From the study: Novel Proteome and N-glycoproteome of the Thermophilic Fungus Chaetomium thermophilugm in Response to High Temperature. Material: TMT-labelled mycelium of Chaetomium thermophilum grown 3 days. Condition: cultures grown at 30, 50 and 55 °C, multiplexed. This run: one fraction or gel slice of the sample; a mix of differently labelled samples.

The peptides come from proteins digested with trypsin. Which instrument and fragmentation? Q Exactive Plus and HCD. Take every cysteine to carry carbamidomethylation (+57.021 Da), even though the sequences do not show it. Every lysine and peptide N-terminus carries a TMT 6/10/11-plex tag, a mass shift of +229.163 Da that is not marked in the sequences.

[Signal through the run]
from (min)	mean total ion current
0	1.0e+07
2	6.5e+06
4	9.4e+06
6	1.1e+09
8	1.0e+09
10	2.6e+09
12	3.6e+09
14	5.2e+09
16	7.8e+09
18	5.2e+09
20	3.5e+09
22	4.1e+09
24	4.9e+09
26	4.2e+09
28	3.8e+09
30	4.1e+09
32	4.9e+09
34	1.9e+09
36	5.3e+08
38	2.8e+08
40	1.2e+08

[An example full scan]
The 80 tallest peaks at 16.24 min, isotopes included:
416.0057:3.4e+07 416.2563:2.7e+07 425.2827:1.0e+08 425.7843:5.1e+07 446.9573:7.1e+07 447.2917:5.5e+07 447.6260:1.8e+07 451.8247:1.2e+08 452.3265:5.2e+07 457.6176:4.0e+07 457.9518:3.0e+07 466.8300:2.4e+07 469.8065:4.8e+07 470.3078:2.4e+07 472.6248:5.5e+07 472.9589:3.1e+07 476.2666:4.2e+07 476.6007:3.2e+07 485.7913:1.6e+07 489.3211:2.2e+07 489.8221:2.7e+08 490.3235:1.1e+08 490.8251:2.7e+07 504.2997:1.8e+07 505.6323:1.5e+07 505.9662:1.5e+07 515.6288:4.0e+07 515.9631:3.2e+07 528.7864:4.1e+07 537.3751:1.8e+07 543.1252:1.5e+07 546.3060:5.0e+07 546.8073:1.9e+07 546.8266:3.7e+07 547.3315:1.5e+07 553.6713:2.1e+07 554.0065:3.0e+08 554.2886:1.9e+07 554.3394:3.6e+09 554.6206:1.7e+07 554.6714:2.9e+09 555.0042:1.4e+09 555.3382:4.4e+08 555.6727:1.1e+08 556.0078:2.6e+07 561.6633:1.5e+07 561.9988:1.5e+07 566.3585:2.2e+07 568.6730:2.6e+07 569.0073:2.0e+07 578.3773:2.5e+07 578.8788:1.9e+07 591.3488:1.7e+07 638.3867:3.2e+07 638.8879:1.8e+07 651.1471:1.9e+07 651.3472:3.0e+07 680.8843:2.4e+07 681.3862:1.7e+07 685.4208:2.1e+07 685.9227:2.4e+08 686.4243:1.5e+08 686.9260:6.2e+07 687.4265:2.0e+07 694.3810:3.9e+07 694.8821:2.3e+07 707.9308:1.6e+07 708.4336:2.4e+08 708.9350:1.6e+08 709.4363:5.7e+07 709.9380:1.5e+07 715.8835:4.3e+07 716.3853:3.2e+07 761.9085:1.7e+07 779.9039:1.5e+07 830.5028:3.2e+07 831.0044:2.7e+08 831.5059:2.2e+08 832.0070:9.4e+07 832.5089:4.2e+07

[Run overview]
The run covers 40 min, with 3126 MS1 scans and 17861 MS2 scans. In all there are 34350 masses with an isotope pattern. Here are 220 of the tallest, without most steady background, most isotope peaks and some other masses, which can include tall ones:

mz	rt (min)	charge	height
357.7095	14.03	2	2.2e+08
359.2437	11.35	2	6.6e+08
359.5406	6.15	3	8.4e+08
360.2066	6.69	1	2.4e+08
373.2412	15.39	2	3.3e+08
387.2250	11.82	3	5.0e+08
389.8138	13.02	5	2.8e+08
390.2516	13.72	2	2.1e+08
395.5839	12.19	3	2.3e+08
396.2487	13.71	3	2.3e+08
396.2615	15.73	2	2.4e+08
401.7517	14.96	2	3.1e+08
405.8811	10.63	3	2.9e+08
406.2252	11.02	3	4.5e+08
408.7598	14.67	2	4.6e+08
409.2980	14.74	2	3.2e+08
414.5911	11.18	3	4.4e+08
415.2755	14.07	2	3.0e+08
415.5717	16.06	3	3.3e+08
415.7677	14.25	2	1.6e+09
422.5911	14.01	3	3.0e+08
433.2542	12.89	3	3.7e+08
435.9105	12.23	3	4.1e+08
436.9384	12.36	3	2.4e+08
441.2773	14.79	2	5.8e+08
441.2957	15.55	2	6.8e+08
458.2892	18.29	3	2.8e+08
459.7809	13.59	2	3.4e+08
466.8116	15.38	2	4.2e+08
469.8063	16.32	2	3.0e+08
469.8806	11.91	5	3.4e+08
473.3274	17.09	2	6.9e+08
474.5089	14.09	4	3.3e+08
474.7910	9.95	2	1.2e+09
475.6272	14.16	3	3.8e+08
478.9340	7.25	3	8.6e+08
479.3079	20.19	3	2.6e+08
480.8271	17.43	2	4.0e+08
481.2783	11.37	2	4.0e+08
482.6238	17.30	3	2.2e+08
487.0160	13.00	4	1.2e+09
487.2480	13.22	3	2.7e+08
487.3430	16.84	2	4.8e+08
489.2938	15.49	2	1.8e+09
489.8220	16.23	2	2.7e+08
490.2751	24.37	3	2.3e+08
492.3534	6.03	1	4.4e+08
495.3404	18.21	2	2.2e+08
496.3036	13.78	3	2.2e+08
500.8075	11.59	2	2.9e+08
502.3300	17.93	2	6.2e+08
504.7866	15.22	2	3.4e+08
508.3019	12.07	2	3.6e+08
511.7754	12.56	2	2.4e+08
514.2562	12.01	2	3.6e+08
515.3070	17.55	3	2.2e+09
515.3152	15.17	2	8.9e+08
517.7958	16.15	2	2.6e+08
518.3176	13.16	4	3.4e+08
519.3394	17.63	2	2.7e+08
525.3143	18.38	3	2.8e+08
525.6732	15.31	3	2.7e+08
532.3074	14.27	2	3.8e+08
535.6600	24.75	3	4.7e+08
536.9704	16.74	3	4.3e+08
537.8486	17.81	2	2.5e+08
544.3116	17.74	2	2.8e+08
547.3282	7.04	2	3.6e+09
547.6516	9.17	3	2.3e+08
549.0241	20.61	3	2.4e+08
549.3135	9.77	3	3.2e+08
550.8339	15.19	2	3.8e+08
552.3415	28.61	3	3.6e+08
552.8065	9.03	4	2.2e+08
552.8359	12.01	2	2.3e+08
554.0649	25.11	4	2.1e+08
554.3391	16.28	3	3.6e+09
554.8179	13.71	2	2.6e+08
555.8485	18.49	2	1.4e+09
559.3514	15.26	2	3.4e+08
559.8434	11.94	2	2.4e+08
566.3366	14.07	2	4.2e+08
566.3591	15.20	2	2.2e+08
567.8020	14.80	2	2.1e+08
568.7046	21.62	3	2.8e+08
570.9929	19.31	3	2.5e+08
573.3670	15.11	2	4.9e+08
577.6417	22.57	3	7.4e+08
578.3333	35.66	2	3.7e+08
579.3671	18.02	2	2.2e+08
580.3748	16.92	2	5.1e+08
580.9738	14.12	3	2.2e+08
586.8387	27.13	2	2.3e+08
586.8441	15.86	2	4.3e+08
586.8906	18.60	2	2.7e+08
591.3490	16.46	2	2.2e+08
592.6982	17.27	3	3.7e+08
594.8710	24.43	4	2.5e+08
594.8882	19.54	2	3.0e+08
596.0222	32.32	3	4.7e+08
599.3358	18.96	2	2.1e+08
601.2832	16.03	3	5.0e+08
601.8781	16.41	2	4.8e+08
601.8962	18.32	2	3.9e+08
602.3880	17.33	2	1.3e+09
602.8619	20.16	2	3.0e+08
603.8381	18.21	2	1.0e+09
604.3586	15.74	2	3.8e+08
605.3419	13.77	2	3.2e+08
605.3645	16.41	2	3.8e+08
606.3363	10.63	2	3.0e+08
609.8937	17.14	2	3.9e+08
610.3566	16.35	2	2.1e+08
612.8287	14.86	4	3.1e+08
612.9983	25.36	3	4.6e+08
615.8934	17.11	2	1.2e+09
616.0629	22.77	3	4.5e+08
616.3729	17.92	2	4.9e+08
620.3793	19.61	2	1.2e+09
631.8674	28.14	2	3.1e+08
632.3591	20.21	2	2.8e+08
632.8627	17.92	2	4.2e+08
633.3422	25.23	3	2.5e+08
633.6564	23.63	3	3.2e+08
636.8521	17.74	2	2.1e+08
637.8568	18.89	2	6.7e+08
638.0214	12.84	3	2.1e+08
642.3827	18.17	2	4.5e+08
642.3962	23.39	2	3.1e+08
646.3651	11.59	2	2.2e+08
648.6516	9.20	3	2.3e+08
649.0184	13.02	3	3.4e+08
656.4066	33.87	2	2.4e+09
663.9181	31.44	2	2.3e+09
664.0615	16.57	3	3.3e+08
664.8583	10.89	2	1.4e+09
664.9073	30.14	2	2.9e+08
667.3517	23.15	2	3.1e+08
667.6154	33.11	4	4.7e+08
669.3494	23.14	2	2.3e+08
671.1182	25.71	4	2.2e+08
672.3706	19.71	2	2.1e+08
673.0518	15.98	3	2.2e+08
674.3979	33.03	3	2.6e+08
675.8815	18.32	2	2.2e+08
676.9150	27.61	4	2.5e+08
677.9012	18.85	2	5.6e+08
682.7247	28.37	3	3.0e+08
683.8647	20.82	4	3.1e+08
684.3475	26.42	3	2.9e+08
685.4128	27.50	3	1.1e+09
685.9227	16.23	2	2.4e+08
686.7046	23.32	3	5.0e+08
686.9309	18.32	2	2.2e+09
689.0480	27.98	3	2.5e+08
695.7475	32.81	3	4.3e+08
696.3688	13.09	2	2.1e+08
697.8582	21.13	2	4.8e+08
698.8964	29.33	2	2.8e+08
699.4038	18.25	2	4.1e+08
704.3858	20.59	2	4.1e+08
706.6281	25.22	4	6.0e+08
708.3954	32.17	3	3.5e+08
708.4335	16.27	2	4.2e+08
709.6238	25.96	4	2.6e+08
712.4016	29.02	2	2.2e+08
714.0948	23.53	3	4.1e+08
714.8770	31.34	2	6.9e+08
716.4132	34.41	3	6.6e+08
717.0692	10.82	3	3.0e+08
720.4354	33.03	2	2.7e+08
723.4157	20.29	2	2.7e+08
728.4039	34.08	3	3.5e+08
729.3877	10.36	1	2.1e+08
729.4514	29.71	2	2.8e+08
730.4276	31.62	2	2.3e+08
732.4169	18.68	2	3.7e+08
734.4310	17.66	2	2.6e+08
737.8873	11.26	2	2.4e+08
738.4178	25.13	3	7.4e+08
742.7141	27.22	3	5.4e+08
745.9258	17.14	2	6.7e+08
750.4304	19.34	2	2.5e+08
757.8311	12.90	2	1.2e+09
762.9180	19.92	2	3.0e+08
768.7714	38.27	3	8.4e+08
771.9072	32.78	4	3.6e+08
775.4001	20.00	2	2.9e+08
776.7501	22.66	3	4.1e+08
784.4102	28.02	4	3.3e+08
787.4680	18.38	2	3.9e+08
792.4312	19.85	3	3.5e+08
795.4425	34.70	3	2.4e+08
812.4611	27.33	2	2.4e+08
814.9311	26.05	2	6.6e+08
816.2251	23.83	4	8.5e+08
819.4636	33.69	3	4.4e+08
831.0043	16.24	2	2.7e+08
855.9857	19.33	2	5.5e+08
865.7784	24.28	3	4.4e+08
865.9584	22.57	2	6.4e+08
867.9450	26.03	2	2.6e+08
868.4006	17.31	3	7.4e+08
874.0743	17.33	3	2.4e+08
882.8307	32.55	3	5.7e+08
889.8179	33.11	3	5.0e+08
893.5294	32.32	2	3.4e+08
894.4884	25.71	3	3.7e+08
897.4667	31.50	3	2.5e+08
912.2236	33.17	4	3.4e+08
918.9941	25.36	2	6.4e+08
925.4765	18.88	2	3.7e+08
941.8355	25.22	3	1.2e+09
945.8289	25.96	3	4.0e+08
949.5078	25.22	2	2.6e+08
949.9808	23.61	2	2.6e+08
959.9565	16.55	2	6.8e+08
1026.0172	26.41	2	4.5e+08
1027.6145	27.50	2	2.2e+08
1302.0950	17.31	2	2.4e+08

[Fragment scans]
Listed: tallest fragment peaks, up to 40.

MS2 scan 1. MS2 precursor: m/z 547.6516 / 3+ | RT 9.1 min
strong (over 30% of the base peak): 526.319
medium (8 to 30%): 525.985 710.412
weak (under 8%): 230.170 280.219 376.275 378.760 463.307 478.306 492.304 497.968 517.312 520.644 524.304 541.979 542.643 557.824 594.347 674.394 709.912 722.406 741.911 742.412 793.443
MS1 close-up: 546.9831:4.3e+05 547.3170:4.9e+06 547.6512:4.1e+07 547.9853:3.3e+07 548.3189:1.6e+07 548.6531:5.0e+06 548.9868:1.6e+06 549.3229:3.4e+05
Peak assignments: parent-CH4SO^3 = 526.32 | y2 = 463.31 | y3 = 594.35 | tag ion = 230.17 | b6^2 = 524.30 | y5 = 793.44 | y4 = 722.41 | parent-NH3^3 = 541.98 | y1 = 376.28
Hits: {"KGGM(+15.99)AQMSK": "90%"}
From: Glucanase (CTHT_0031000, G0S477, Chaetomium thermophilum)

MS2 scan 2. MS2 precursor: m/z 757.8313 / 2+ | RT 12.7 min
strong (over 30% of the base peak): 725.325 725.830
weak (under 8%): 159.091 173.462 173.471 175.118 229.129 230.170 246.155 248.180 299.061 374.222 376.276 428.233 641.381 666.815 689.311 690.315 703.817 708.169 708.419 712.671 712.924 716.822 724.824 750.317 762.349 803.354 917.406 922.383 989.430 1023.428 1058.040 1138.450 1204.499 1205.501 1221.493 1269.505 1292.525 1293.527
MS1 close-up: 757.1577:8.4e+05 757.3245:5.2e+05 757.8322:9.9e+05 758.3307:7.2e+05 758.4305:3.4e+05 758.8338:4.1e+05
Peak assignments: parent-CH4SO^2 = 725.83 | y2 = 246.16 | tag ion = 230.17 | y8 = 1023.43 | b2-CH4SO = 428.23 | y1 = 175.12 | b8-CH4SO = 1205.50 | y9 = 1138.45 | y7 = 922.38 | b5-CH4SO = 803.35 | b6-CH4SO = 989.43 | y2-NH3 = 229.13 | y6 = 762.35 | b4-CH4SO = 689.31 | b8 = 1269.51 | imm. W = 159.09
Hits: {"M(+15.99)DTCNWSEAR": "90%"}
From: Elongation factor 1-alpha (CTHT_0012210, G0S136, Chaetomium thermophilum)

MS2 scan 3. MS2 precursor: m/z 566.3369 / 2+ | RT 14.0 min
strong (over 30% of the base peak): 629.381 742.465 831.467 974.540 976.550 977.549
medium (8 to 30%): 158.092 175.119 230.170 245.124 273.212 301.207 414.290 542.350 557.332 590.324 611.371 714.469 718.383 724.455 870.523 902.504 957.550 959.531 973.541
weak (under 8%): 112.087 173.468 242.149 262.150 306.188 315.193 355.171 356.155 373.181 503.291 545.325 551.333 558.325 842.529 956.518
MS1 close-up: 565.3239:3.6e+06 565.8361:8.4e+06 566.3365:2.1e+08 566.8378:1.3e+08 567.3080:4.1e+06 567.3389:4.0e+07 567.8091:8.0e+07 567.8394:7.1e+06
Peak assignments: b4 = 629.38 | b5 = 742.47 | y7 = 831.47 | tag ion = 230.17 | b6 = 870.52 | parent-H2O^2 = 557.33 | y1 = 175.12 | b1 = 301.21 | b3 = 542.35 | b2 = 414.29 | y6 = 718.38 | y2-NH3 = 245.12 | y5 = 590.32 | b4-H2O = 611.37 | a1 = 273.21 | b7 = 957.55 | a5 = 714.47 | y1-NH3 = 158.09 | b5-H2O = 724.46 | y3-NH3 = 373.18 | y2 = 262.15 | a6 = 842.53 | y4 = 503.29 | internal-LQ = 242.15 | imm. R-NH3 = 112.09
Hits: {"ALQSLQSR": "99%"}
From: 40S ribosomal protein s10-like protein (CTHT_0002610, G0RZD8, Chaetomium thermophilum)

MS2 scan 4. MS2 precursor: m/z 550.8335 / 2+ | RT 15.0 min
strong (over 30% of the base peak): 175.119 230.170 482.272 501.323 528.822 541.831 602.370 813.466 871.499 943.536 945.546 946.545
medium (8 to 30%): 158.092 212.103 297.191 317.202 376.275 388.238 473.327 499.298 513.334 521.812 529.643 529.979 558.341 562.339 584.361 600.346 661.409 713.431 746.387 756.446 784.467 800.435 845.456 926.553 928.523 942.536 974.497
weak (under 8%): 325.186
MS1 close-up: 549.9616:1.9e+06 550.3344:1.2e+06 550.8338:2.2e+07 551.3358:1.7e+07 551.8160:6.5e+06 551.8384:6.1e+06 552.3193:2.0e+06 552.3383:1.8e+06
Peak assignments: b4 = 602.37 | y1 = 175.12 | tag ion = 230.17 | b3 = 501.32 | b7 = 813.47 | y5-NH3 = 482.27 | parent-H2O^2 = 541.83 | y5 = 499.30 | y8 = 784.47 | b2 = 388.24 | b1 = 317.20 | y7 = 713.43 | y6 = 600.35 | b8 = 926.55 | b6 = 756.45 | y1-NH3 = 158.09 | internal-PGG = 212.10 | b4-H2O = 584.36 | a3 = 473.33 | internal-PGGL = 325.19
Hits: {"SALTPGGLR": "99%"}
From: Serine hydroxymethyltransferase (CTHT_0016310, G0S282, Chaetomium thermophilum)

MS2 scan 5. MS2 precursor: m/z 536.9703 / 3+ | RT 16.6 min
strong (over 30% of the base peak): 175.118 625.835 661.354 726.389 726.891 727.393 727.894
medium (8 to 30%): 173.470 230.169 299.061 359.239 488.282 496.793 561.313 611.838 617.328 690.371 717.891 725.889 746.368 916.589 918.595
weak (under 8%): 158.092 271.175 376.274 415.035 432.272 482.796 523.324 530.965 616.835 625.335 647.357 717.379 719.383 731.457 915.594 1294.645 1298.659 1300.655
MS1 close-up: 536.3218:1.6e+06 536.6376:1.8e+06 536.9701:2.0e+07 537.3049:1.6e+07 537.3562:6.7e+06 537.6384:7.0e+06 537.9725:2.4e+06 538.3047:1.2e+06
Peak assignments: b6^2 = 625.84 | b7^2 = 661.35 | y1 = 175.12 | tag ion = 230.17 | b8^2 = 717.89 | b5^2 = 561.31 | y3 = 359.24 | y5 = 617.33 | b4^2 = 496.79 | y4 = 488.28 | y6 = 746.37 | b3^2 = 432.27 | y1-NH3 = 158.09 | parent-H2O^3 = 530.97 | y8^2 = 616.84 | y2-NH3 = 271.18
Hits: {"FKEEEEALR": "99%"}
From: Putative GTP binding protein (CTHT_0061230, G0SF92, Chaetomium thermophilum)

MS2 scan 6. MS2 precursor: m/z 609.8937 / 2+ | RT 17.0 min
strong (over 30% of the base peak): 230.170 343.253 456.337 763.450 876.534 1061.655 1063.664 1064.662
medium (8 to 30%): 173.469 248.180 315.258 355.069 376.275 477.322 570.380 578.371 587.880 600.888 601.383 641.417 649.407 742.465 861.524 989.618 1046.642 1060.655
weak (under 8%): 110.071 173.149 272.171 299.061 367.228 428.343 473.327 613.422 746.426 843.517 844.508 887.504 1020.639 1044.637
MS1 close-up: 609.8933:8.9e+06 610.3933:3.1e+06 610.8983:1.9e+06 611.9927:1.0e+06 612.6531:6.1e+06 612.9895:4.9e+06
Peak assignments: tag ion = 230.17 | y5 = 763.45 | b1 = 343.25 | y6 = 876.53 | b2 = 456.34 | parent-NH3^2 = 601.38 | a1 = 315.26 | y4 = 649.41 | y3 = 578.37 | b3 = 570.38 | y1 = 376.28 | b4 = 641.42 | y2 = 477.32 | b5 = 742.47 | parent-H2O^2 = 600.89 | b6 = 843.52 | a2 = 428.34 | a4 = 613.42 | y5-NH3 = 746.43
Hits: {"LINATTK": "99%"}
From: Cofilin (CTHT_0006070, G0RYB2, Chaetomium thermophilum)

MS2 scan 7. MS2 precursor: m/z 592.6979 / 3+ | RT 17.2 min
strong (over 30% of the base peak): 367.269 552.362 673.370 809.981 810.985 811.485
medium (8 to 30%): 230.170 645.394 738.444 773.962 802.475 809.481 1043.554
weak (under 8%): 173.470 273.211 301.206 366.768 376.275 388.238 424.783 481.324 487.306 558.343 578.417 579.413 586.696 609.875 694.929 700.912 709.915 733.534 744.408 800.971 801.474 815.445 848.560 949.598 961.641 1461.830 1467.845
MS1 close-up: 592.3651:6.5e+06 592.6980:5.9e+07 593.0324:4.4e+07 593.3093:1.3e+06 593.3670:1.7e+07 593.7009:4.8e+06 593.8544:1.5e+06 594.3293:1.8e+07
Peak assignments: y2^2 = 367.27 | y6^2 = 552.36 | b5 = 673.37 | tag ion = 230.17 | b9 = 1043.55 | y10^2 = 738.44 | y8^2 = 645.39 | b7 = 815.45 | parent-H2O^3 = 586.70 | b6 = 744.41 | b2 = 388.24 | b1 = 301.21 | y4^2 = 481.32 | y1 = 376.28 | b3 = 487.31 | y3 = 848.56 | y2 = 733.53 | a1 = 273.21 | y7^2 = 609.88 | b4 = 558.34 | y3^2 = 424.78 | b10^2 = 700.91 | y9^2 = 694.93 | y4 = 961.64
Hits: {"ASVADAALDKK": "99%"}
From: Aconitate hydratase, mitochondrial (CTHT_0048840, G0SB45, Chaetomium thermophilum)

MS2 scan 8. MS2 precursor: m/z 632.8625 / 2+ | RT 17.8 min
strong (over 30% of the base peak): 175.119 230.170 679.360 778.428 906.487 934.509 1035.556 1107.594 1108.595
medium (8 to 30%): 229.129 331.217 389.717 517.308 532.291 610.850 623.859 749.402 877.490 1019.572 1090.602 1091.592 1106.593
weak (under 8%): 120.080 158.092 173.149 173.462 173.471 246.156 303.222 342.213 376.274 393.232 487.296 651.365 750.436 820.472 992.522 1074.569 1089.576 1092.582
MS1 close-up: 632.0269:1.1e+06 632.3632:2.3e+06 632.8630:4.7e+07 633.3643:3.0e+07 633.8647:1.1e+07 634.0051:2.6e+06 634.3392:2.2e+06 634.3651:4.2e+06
Peak assignments: b7 = 906.49 | b5 = 679.36 | y1 = 175.12 | b6 = 778.43 | tag ion = 230.17 | y9 = 934.51 | parent-H2O^2 = 623.86 | b8 = 1019.57 | b9 = 1090.60 | b1 = 331.22 | y2-NH3 = 229.13 | b4 = 532.29 | y8 = 877.49 | a1 = 303.22 | a5 = 651.37 | y1-NH3 = 158.09 | a6 = 750.44 | y3-NH3 = 342.21 | y2 = 246.16 | y7 = 820.47 | y4 = 487.30 | imm. F = 120.08
Hits: {"TGGSFVQIAR": "99%"}
From: Trehalase (CTHT_0056580, G0SCB0, Chaetomium thermophilum)
Likely also present: YIQDVSGVR (2+, m/z 633.35): y5 = 517.31 | b4 = 749.40 | b7 = 992.52 | b8 = 1091.59

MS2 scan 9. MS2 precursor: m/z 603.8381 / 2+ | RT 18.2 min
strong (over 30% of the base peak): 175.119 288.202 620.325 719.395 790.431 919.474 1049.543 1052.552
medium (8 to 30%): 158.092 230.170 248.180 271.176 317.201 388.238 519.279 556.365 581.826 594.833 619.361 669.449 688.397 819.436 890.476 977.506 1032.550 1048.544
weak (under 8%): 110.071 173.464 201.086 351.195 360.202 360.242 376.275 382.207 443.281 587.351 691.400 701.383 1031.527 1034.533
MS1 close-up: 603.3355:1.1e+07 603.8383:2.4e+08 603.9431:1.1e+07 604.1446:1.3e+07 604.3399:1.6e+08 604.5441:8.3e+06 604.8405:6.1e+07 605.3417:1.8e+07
Peak assignments: b7 = 919.47 | y2 = 288.20 | b6 = 790.43 | y1 = 175.12 | b4 = 620.33 | b5 = 719.40 | tag ion = 230.17 | y8 = 890.48 | b3 = 519.28 | parent-H2O^2 = 594.83 | y2-NH3 = 271.18 | y7 = 819.44 | b1 = 317.20 | b8 = 1032.55 | b2 = 388.24 | y6 = 688.40 | y1-NH3 = 158.09 | b5-H2O = 701.38 | a5 = 691.40 | y5 = 587.35 | a2 = 360.24 | internal-AE = 201.09
Hits: {"SAMTVAELR": "99%"}
From: Probable alpha/beta-glucosidase agdC (CTHT_0050770, G0SD45, Chaetomium thermophilum)

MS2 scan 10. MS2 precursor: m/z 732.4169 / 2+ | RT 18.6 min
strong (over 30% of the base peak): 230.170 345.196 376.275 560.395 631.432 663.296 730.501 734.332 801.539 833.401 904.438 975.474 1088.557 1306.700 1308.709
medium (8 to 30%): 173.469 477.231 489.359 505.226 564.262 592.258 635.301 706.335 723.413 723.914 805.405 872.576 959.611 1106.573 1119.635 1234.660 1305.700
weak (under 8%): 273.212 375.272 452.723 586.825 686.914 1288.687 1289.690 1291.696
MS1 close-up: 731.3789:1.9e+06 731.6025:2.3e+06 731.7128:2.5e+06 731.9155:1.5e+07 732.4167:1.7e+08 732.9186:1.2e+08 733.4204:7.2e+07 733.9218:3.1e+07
Peak assignments: b6 = 833.40 | b5 = 734.33 | y4 = 631.43 | b7 = 904.44 | b8 = 975.47 | tag ion = 230.17 | y1 = 376.28 | y5 = 730.50 | b1 = 345.20 | b9 = 1088.56 | y3 = 560.40 | b4 = 663.30 | y6 = 801.54 | y2 = 489.36 | y9 = 1119.64 | parent-H2O^2 iso1 = 723.91 | y7 = 872.58 | b3 = 592.26 | parent-H2O^2 = 723.41 | y8 = 959.61 | b2 = 505.23 | a4 = 635.30 | a5 = 706.34 | a2 = 477.23 | a6 = 805.41 | a3 = 564.26
Hits: {"DCSAAVAALK": "99%"}
From: Tubulin alpha chain (CTHT_0073290, G0SHT4, Chaetomium thermophilum)

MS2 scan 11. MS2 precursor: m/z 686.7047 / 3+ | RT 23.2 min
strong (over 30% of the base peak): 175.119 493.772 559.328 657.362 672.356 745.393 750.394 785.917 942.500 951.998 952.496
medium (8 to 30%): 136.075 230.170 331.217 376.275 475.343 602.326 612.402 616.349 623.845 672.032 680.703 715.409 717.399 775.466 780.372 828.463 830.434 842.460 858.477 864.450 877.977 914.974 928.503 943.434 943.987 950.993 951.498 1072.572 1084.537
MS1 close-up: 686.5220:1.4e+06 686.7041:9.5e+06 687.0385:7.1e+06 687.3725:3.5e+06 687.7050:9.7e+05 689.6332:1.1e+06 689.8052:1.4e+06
Peak assignments: y13^2 = 750.39 | y8^2 = 493.77 | b5 = 745.39 | y1 = 175.12 | b3 = 559.33 | b12^2 = 785.92 | y11^2 = 657.36 | b10^2 = 672.36 | b15^2 = 942.50 | y6 = 715.41 | b6 = 858.48 | b14^2 = 877.98 | tag ion = 230.17 | b13^2 = 842.46 | parent-H2O^3 = 680.70 | y7 = 830.43 | b8 = 1072.57 | y9-NH3 = 1084.54 | y15^2 = 864.45 | b1 = 331.22 | y5 = 602.33 | b4 = 616.35 | a5 = 717.40
Hits: {"TIDGELVDRDINLAER": "99%"}
From: Cyanovirin-N domain-containing protein (CTHT_0021100, G0S3H9, Chaetomium thermophilum)

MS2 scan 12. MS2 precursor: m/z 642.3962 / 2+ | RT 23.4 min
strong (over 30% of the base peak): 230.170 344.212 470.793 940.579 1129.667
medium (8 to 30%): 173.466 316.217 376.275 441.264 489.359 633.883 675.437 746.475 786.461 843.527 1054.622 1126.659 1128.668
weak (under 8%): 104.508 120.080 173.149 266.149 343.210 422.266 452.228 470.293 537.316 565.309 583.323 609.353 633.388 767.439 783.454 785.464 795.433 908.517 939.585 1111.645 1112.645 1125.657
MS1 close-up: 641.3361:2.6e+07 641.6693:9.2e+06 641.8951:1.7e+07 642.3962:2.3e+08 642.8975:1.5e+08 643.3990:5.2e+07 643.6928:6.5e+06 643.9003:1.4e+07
Peak assignments: y6 = 940.58 | b1 = 344.21 | y6^2 = 470.79 | tag ion = 230.17 | y5 = 843.53 | y1 = 376.28 | parent-NH3^2 = 633.88 | a1 = 316.22 | y2 = 489.36 | y3 = 675.44 | b2 = 441.26 | y4 = 746.48 | y5^2 = 422.27 | b5 = 795.43 | b6 = 908.52 | b4 = 609.35 | internal-PPAW = 452.23 | internal-PPAWL = 565.31 | parent-H2O^2 = 633.39 | a5 = 767.44 | internal-PPA = 266.15
Hits: {"NPPAWLK": "99%"}
From: 40S ribosomal protein S13-like protein (CTHT_0003530, G0RZM9, Chaetomium thermophilum)

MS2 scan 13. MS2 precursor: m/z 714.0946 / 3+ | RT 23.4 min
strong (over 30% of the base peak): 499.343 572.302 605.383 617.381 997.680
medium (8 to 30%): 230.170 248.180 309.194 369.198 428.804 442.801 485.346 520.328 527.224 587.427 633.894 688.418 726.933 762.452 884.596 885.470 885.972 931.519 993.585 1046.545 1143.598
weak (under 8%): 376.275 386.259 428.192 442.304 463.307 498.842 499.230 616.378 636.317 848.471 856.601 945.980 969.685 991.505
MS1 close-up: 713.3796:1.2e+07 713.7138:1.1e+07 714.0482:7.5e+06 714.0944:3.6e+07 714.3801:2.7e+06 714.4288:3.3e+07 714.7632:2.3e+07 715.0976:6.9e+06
Peak assignments: y4 = 617.38 | b5^2 = 499.34 | b7^2 = 605.38 | b5 = 997.68 | y9^2 = 572.30 | b4^2 = 442.80 | y7 = 931.52 | y5 = 688.42 | y9 = 1143.60 | b1 = 587.43 | b4 = 884.60 | b10^2 = 762.45 | y4^2 = 309.19 | b8^2 = 633.89 | b9^2 = 726.93 | y3 = 520.33 | tag ion = 230.17 | y8 = 1046.55 | internal-PN(+0.98)GWA = 527.22 | b3^2 = 386.26 | a4 = 856.60 | y2 = 463.31 | y1 = 376.28 | a5 = 969.69
Hits: {"KPSILPN(+0.98)GWAPGSK": "99%"}
From: Tyrosinase copper-binding domain-containing protein (CTHT_0018720, G0S2W4, Chaetomium thermophilum)

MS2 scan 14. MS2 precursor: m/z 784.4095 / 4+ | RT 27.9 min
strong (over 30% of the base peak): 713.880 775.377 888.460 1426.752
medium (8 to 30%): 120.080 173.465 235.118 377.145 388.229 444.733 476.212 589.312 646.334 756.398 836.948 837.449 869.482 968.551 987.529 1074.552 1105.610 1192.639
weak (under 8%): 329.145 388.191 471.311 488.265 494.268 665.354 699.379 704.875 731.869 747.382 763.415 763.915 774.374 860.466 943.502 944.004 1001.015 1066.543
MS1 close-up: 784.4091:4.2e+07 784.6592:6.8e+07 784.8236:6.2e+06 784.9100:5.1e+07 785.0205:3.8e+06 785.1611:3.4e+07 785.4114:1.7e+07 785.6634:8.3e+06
Peak assignments: b6 = 775.38 | b7 = 888.46 | y14^2 = 713.88 | y14 = 1426.75 | b8 = 987.53 | y9 = 869.48 | y8 = 756.40 | y4 = 388.23 | imm. F = 120.08 | y16^2 iso1 = 837.45 | y12 = 1192.64 | b5 = 646.33 | y11 = 1105.61 | y10 = 968.55 | internal-PH = 235.12 | y16^2 = 836.95 | b4 = 589.31 | y20^2 = 1074.55 | internal-FDN = 377.15 | internal-VFDN = 476.21 | a6 = 747.38 | y18^2 iso1 = 944.00 | y15^2 iso1 = 763.92 | internal-DNV = 329.15 | y14-H2O^2 = 704.88 | y7 = 699.38 | y19^2 = 1001.02 | a7 = 860.47 | b3 = 488.27 | y18^2 = 943.50 | y13^2 = 665.35 | y15^2 = 763.42
Hits: {"GSNTGELVFDNVFVPHSHVLGPVN(+0.98)GGVR": "95%"}
From: Isovaleryl-CoA dehydrogenase-like protein (CTHT_0013310, G0S1E5, Chaetomium thermophilum)

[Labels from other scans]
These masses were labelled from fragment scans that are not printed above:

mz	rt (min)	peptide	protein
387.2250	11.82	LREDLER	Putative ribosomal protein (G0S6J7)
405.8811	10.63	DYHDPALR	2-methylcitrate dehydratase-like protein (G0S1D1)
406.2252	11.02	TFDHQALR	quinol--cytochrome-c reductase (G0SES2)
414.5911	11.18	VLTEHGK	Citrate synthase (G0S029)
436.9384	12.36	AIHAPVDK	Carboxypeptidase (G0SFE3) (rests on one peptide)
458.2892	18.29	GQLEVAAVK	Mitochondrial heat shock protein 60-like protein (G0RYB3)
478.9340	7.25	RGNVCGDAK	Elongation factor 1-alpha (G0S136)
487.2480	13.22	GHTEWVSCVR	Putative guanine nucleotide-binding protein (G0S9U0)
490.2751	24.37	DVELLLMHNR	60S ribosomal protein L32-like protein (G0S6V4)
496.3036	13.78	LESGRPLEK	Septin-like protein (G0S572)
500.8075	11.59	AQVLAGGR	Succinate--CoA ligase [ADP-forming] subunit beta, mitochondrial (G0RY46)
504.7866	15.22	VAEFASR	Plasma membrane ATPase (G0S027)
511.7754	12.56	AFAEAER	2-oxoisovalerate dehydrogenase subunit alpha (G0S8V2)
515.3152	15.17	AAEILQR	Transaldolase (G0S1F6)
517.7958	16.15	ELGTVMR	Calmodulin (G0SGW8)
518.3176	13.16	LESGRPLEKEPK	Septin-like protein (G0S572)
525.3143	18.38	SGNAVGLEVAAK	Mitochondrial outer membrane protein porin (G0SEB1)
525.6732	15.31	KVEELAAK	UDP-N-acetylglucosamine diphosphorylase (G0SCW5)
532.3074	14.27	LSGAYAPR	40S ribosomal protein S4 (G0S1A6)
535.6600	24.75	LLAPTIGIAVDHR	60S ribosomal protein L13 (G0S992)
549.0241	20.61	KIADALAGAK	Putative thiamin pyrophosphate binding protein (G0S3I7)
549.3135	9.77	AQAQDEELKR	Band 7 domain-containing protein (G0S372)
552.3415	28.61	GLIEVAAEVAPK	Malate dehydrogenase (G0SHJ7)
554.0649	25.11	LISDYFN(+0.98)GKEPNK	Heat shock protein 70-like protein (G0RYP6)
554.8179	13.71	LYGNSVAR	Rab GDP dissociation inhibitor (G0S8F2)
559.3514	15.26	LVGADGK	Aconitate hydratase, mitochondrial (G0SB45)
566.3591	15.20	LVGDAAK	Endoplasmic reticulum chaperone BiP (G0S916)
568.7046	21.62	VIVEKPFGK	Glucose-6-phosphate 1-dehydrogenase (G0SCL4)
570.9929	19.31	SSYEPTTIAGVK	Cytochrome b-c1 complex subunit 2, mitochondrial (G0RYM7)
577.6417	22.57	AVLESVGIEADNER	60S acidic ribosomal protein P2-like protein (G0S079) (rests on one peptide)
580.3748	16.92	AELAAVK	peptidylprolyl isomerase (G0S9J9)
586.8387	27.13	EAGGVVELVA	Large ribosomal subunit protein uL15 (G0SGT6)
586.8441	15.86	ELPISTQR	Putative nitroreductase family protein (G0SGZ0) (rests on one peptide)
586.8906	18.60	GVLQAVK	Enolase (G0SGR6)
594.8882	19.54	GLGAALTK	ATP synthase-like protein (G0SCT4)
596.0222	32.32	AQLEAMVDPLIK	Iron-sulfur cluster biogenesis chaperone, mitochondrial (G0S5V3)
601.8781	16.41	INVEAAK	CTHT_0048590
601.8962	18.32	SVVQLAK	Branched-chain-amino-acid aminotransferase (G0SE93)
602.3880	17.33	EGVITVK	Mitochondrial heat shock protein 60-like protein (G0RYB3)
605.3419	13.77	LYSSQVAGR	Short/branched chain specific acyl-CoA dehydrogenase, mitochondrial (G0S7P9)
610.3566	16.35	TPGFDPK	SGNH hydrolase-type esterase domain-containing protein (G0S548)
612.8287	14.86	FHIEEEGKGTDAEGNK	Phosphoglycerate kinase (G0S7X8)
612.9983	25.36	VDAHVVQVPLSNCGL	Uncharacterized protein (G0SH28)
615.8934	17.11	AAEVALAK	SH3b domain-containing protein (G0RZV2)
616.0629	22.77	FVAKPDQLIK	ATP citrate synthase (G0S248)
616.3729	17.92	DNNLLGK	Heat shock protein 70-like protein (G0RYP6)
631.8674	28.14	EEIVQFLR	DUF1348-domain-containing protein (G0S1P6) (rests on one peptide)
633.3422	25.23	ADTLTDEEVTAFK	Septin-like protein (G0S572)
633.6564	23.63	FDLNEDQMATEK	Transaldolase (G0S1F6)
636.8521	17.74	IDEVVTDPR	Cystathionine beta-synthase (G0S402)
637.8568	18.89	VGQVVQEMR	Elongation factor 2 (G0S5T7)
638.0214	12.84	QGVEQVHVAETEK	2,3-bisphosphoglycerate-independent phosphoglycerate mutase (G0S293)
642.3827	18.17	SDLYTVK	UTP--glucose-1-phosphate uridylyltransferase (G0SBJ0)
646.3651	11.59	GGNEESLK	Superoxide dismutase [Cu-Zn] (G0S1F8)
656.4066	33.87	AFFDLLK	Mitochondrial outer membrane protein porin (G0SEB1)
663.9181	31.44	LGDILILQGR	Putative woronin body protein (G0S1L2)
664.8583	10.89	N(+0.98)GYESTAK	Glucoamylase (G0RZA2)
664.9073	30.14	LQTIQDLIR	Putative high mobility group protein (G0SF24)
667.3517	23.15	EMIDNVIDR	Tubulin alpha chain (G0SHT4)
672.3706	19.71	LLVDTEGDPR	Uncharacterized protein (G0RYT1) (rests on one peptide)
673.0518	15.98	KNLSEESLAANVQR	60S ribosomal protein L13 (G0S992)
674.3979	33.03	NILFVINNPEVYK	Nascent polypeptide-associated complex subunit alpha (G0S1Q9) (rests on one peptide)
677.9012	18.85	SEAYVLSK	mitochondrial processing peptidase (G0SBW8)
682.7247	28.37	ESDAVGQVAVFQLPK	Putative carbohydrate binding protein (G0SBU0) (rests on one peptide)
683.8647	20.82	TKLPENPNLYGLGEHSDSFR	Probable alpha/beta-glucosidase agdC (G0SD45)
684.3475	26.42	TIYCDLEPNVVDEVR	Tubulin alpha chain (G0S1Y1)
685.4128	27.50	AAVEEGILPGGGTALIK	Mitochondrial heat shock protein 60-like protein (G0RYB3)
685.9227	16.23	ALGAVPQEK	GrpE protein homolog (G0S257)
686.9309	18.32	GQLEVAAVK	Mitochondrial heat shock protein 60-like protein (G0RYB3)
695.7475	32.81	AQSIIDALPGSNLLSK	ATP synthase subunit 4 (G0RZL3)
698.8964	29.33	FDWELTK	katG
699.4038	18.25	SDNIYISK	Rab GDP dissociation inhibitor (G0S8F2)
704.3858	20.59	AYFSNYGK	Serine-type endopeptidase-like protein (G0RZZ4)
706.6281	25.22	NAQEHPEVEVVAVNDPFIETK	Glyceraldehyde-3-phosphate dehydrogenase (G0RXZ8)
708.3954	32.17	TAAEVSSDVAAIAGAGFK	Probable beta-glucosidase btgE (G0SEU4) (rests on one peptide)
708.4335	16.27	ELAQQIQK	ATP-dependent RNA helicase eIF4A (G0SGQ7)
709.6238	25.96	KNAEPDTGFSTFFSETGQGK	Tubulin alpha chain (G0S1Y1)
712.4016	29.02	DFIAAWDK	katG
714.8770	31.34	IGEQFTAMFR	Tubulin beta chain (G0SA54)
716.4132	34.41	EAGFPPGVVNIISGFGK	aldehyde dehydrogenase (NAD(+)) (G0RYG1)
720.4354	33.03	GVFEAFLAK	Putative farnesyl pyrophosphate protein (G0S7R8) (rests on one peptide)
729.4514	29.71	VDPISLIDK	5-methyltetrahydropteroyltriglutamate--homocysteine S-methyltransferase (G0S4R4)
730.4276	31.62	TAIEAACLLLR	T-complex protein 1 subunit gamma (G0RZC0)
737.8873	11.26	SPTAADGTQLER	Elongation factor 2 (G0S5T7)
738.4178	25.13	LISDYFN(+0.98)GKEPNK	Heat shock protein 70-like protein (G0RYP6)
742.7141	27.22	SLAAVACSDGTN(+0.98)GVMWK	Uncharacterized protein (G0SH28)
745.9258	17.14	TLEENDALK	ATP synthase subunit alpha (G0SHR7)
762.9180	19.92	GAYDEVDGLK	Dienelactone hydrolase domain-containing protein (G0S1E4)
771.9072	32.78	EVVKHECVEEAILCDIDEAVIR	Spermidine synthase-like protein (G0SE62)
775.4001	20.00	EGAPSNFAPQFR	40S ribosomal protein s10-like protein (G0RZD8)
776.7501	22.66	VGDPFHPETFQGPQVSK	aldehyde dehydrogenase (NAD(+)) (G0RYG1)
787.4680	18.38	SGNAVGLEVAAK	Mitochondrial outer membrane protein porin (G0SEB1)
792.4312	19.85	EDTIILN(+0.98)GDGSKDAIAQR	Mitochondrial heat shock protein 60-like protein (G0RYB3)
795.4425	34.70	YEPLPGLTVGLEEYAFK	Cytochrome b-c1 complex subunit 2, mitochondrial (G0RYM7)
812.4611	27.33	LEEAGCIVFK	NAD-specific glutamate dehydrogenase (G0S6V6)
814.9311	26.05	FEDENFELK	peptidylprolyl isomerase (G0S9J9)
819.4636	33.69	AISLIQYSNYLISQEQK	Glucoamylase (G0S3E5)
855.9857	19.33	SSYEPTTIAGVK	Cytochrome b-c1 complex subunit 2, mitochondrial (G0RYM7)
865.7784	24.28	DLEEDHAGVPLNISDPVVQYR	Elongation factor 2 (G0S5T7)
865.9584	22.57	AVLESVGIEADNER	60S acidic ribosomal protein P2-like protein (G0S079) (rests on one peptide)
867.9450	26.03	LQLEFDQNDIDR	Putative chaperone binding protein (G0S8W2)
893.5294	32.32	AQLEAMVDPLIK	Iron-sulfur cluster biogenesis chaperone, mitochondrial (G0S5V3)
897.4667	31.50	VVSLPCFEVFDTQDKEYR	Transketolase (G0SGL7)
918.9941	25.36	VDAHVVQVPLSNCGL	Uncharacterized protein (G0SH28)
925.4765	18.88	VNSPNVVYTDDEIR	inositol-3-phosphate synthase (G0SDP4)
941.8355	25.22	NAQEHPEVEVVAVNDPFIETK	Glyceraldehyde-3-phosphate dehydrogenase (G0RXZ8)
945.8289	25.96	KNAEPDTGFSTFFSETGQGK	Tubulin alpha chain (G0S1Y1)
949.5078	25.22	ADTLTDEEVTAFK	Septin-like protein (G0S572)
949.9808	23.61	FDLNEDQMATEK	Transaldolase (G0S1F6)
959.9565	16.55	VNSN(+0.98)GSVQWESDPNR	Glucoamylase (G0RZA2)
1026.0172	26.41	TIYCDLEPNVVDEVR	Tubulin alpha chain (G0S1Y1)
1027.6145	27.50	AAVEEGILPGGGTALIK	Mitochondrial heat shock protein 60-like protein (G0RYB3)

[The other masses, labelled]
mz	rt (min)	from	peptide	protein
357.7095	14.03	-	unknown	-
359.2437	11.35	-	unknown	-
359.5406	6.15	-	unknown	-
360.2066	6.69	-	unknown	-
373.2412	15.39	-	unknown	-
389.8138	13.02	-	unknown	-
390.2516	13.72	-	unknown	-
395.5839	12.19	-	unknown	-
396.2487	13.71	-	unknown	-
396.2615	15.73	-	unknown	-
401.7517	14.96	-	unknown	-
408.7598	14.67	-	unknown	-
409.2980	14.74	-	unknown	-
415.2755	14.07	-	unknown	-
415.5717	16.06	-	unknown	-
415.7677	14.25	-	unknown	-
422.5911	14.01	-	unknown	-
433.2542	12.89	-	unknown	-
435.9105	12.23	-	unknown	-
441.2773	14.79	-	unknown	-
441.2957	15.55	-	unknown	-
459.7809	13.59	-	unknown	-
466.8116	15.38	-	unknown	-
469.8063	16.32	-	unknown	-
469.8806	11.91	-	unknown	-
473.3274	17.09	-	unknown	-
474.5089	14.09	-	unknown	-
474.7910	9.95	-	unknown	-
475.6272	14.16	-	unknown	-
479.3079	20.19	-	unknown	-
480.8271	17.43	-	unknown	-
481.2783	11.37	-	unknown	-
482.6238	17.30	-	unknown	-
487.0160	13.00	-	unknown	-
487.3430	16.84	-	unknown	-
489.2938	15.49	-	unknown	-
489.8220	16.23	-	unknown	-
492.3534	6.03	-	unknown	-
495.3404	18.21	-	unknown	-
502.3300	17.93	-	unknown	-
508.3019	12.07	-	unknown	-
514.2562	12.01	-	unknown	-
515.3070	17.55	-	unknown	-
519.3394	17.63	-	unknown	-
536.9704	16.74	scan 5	FKEEEEALR	Putative GTP binding protein (G0SF92)
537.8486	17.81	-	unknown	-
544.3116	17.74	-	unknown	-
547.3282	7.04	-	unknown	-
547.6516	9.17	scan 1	KGGM(+15.99)AQMSK	Glucanase (G0S477)
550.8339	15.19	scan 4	SALTPGGLR	Serine hydroxymethyltransferase (G0S282)
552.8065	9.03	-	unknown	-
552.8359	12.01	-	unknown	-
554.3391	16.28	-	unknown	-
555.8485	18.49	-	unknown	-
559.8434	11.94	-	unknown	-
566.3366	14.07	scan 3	ALQSLQSR	40S ribosomal protein s10-like protein (G0RZD8)
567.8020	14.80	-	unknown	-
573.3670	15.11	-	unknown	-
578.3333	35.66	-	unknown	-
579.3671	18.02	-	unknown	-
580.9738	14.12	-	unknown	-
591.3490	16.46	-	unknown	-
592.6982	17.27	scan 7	ASVADAALDKK	Aconitate hydratase, mitochondrial (G0SB45)
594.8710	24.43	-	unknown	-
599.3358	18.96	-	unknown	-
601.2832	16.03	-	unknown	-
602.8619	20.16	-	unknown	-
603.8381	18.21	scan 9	SAMTVAELR	Probable alpha/beta-glucosidase agdC (G0SD45)
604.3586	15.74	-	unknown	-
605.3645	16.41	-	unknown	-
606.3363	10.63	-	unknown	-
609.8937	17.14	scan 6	LINATTK	Cofilin (G0RYB2)
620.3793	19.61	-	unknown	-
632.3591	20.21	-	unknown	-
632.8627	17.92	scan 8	TGGSFVQIAR	Trehalase (G0SCB0)
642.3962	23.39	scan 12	NPPAWLK	40S ribosomal protein S13-like protein (G0RZM9)
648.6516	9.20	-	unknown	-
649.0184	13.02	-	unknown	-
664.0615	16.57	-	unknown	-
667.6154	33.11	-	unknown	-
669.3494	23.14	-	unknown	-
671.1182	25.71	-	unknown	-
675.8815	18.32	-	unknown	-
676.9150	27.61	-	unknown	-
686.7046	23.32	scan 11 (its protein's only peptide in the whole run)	TIDGELVDRDINLAER	Cyanovirin-N domain-containing protein (G0S3H9) (rests on one peptide)
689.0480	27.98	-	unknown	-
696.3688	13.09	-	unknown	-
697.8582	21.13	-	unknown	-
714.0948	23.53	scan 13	KPSILPN(+0.98)GWAPGSK	Tyrosinase copper-binding domain-containing protein (G0S2W4)
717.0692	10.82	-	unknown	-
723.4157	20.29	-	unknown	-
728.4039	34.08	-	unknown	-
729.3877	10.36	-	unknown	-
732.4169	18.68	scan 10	DCSAAVAALK	Tubulin alpha chain (G0SHT4)
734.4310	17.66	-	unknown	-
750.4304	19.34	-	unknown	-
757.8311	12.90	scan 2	M(+15.99)DTCNWSEAR	Elongation factor 1-alpha (G0S136)
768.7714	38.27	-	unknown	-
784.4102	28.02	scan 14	GSNTGELVFDNVFVPHSHVLGPVN(+0.98)GGVR	Isovaleryl-CoA dehydrogenase-like protein (G0S1E5)
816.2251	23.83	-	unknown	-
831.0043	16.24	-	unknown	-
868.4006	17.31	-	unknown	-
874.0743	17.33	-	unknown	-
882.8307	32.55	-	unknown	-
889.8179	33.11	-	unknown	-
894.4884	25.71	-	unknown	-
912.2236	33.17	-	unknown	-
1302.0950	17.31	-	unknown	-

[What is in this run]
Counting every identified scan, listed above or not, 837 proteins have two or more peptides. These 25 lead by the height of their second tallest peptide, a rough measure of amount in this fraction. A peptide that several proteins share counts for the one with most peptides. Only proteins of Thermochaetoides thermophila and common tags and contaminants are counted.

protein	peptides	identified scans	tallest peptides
Mitochondrial heat shock protein 60-like protein (CTHT_0006080, G0RYB3, Chaetomium thermophilum)	17	54	2.2e+09 1.3e+09 1.1e+09
Elongation factor 1-alpha (CTHT_0012210, G0S136, Chaetomium thermophilum)	14	28	1.2e+09 8.6e+08 1.6e+07
Glucoamylase (CTHT_0002240, G0RZA2, Chaetomium thermophilum)	25	46	1.4e+09 6.8e+08 1.5e+08
Uncharacterized protein (CTHT_0068470, G0SH28, Chaetomium thermophilum)	3	13	6.4e+08 5.4e+08 2.2e+06
peptidylprolyl isomerase (CTHT_0046150, G0S9J9, Chaetomium thermophilum)	6	13	6.6e+08 5.1e+08 4.1e+07
Heat shock protein 70-like protein (CTHT_0007430, G0RYP6, Chaetomium thermophilum)	11	27	7.4e+08 4.9e+08 3.9e+07
Elongation factor 2 (CTHT_0033570, G0S5T7, Chaetomium thermophilum)	6	24	6.7e+08 4.4e+08 2.4e+08
ATP-dependent RNA helicase eIF4A (CTHT_0067210, G0SGQ7, Chaetomium thermophilum)	11	14	4.5e+08 4.2e+08 2.2e+07
aldehyde dehydrogenase (NAD(+)) (CTHT_0006570, G0RYG1, Chaetomium thermophilum)	4	11	6.6e+08 4.1e+08 7.6e+06
Tubulin alpha chain (CTHT_0015250, G0S1Y1, Chaetomium thermophilum)	9	17	4.5e+08 4.0e+08 1.1e+07
Mitochondrial outer membrane protein porin (CTHT_0063120, G0SEB1, Chaetomium thermophilum)	5	13	2.4e+09 3.9e+08 1.0e+07
Aconitate hydratase, mitochondrial (CTHT_0048840, G0SB45, Chaetomium thermophilum)	5	6	3.7e+08 3.4e+08 1.0e+07
Transaldolase (CTHT_0013420, G0S1F6, Chaetomium thermophilum)	6	13	8.9e+08 3.2e+08 2.0e+07
Probable alpha/beta-glucosidase agdC (CTHT_0050770, G0SD45, Chaetomium thermophilum)	12	28	1.0e+09 3.1e+08 9.4e+07
Tubulin alpha chain (CTHT_0073290, G0SHT4, Chaetomium thermophilum)	5	8	3.7e+08 3.1e+08 5.9e+06
Iron-sulfur cluster biogenesis chaperone, mitochondrial (CTHT_0033740, G0S5V3, Chaetomium thermophilum)	8	15	4.7e+08 2.9e+08 1.5e+08
40S ribosomal protein s10-like protein (CTHT_0002610, G0RZD8, Chaetomium thermophilum)	4	7	4.2e+08 2.9e+08 5.7e+06
Septin-like protein (CTHT_0032480, G0S572, Chaetomium thermophilum)	7	10	3.4e+08 2.6e+08 2.2e+08
Rab GDP dissociation inhibitor (CTHT_0029670, G0S8F2, Chaetomium thermophilum)	4	6	4.1e+08 2.6e+08 2.5e+07
Cytochrome b-c1 complex subunit 2, mitochondrial (CTHT_0007240, G0RYM7, Chaetomium thermophilum)	5	16	5.5e+08 2.4e+08 4.1e+07
Catalase-peroxidase (katG, G0SFS6, Chaetomium thermophilum)	3	6	2.8e+08 2.2e+08 4.6e+06
60S ribosomal protein L13 (CTHT_0045000, G0S992, Chaetomium thermophilum)	3	5	4.7e+08 2.2e+08 5.9e+06
ATP citrate synthase (CTHT_0015970, G0S248, Chaetomium thermophilum)	2	5	4.5e+08 2.1e+08
inositol-3-phosphate synthase (CTHT_0052500, G0SDP4, Chaetomium thermophilum)	6	11	3.7e+08 1.9e+08 2.1e+07
2,3-bisphosphoglycerate-independent phosphoglycerate mutase (CTHT_0016420, G0S293, Chaetomium thermophilum)	5	8	2.1e+08 1.8e+08 8.4e+06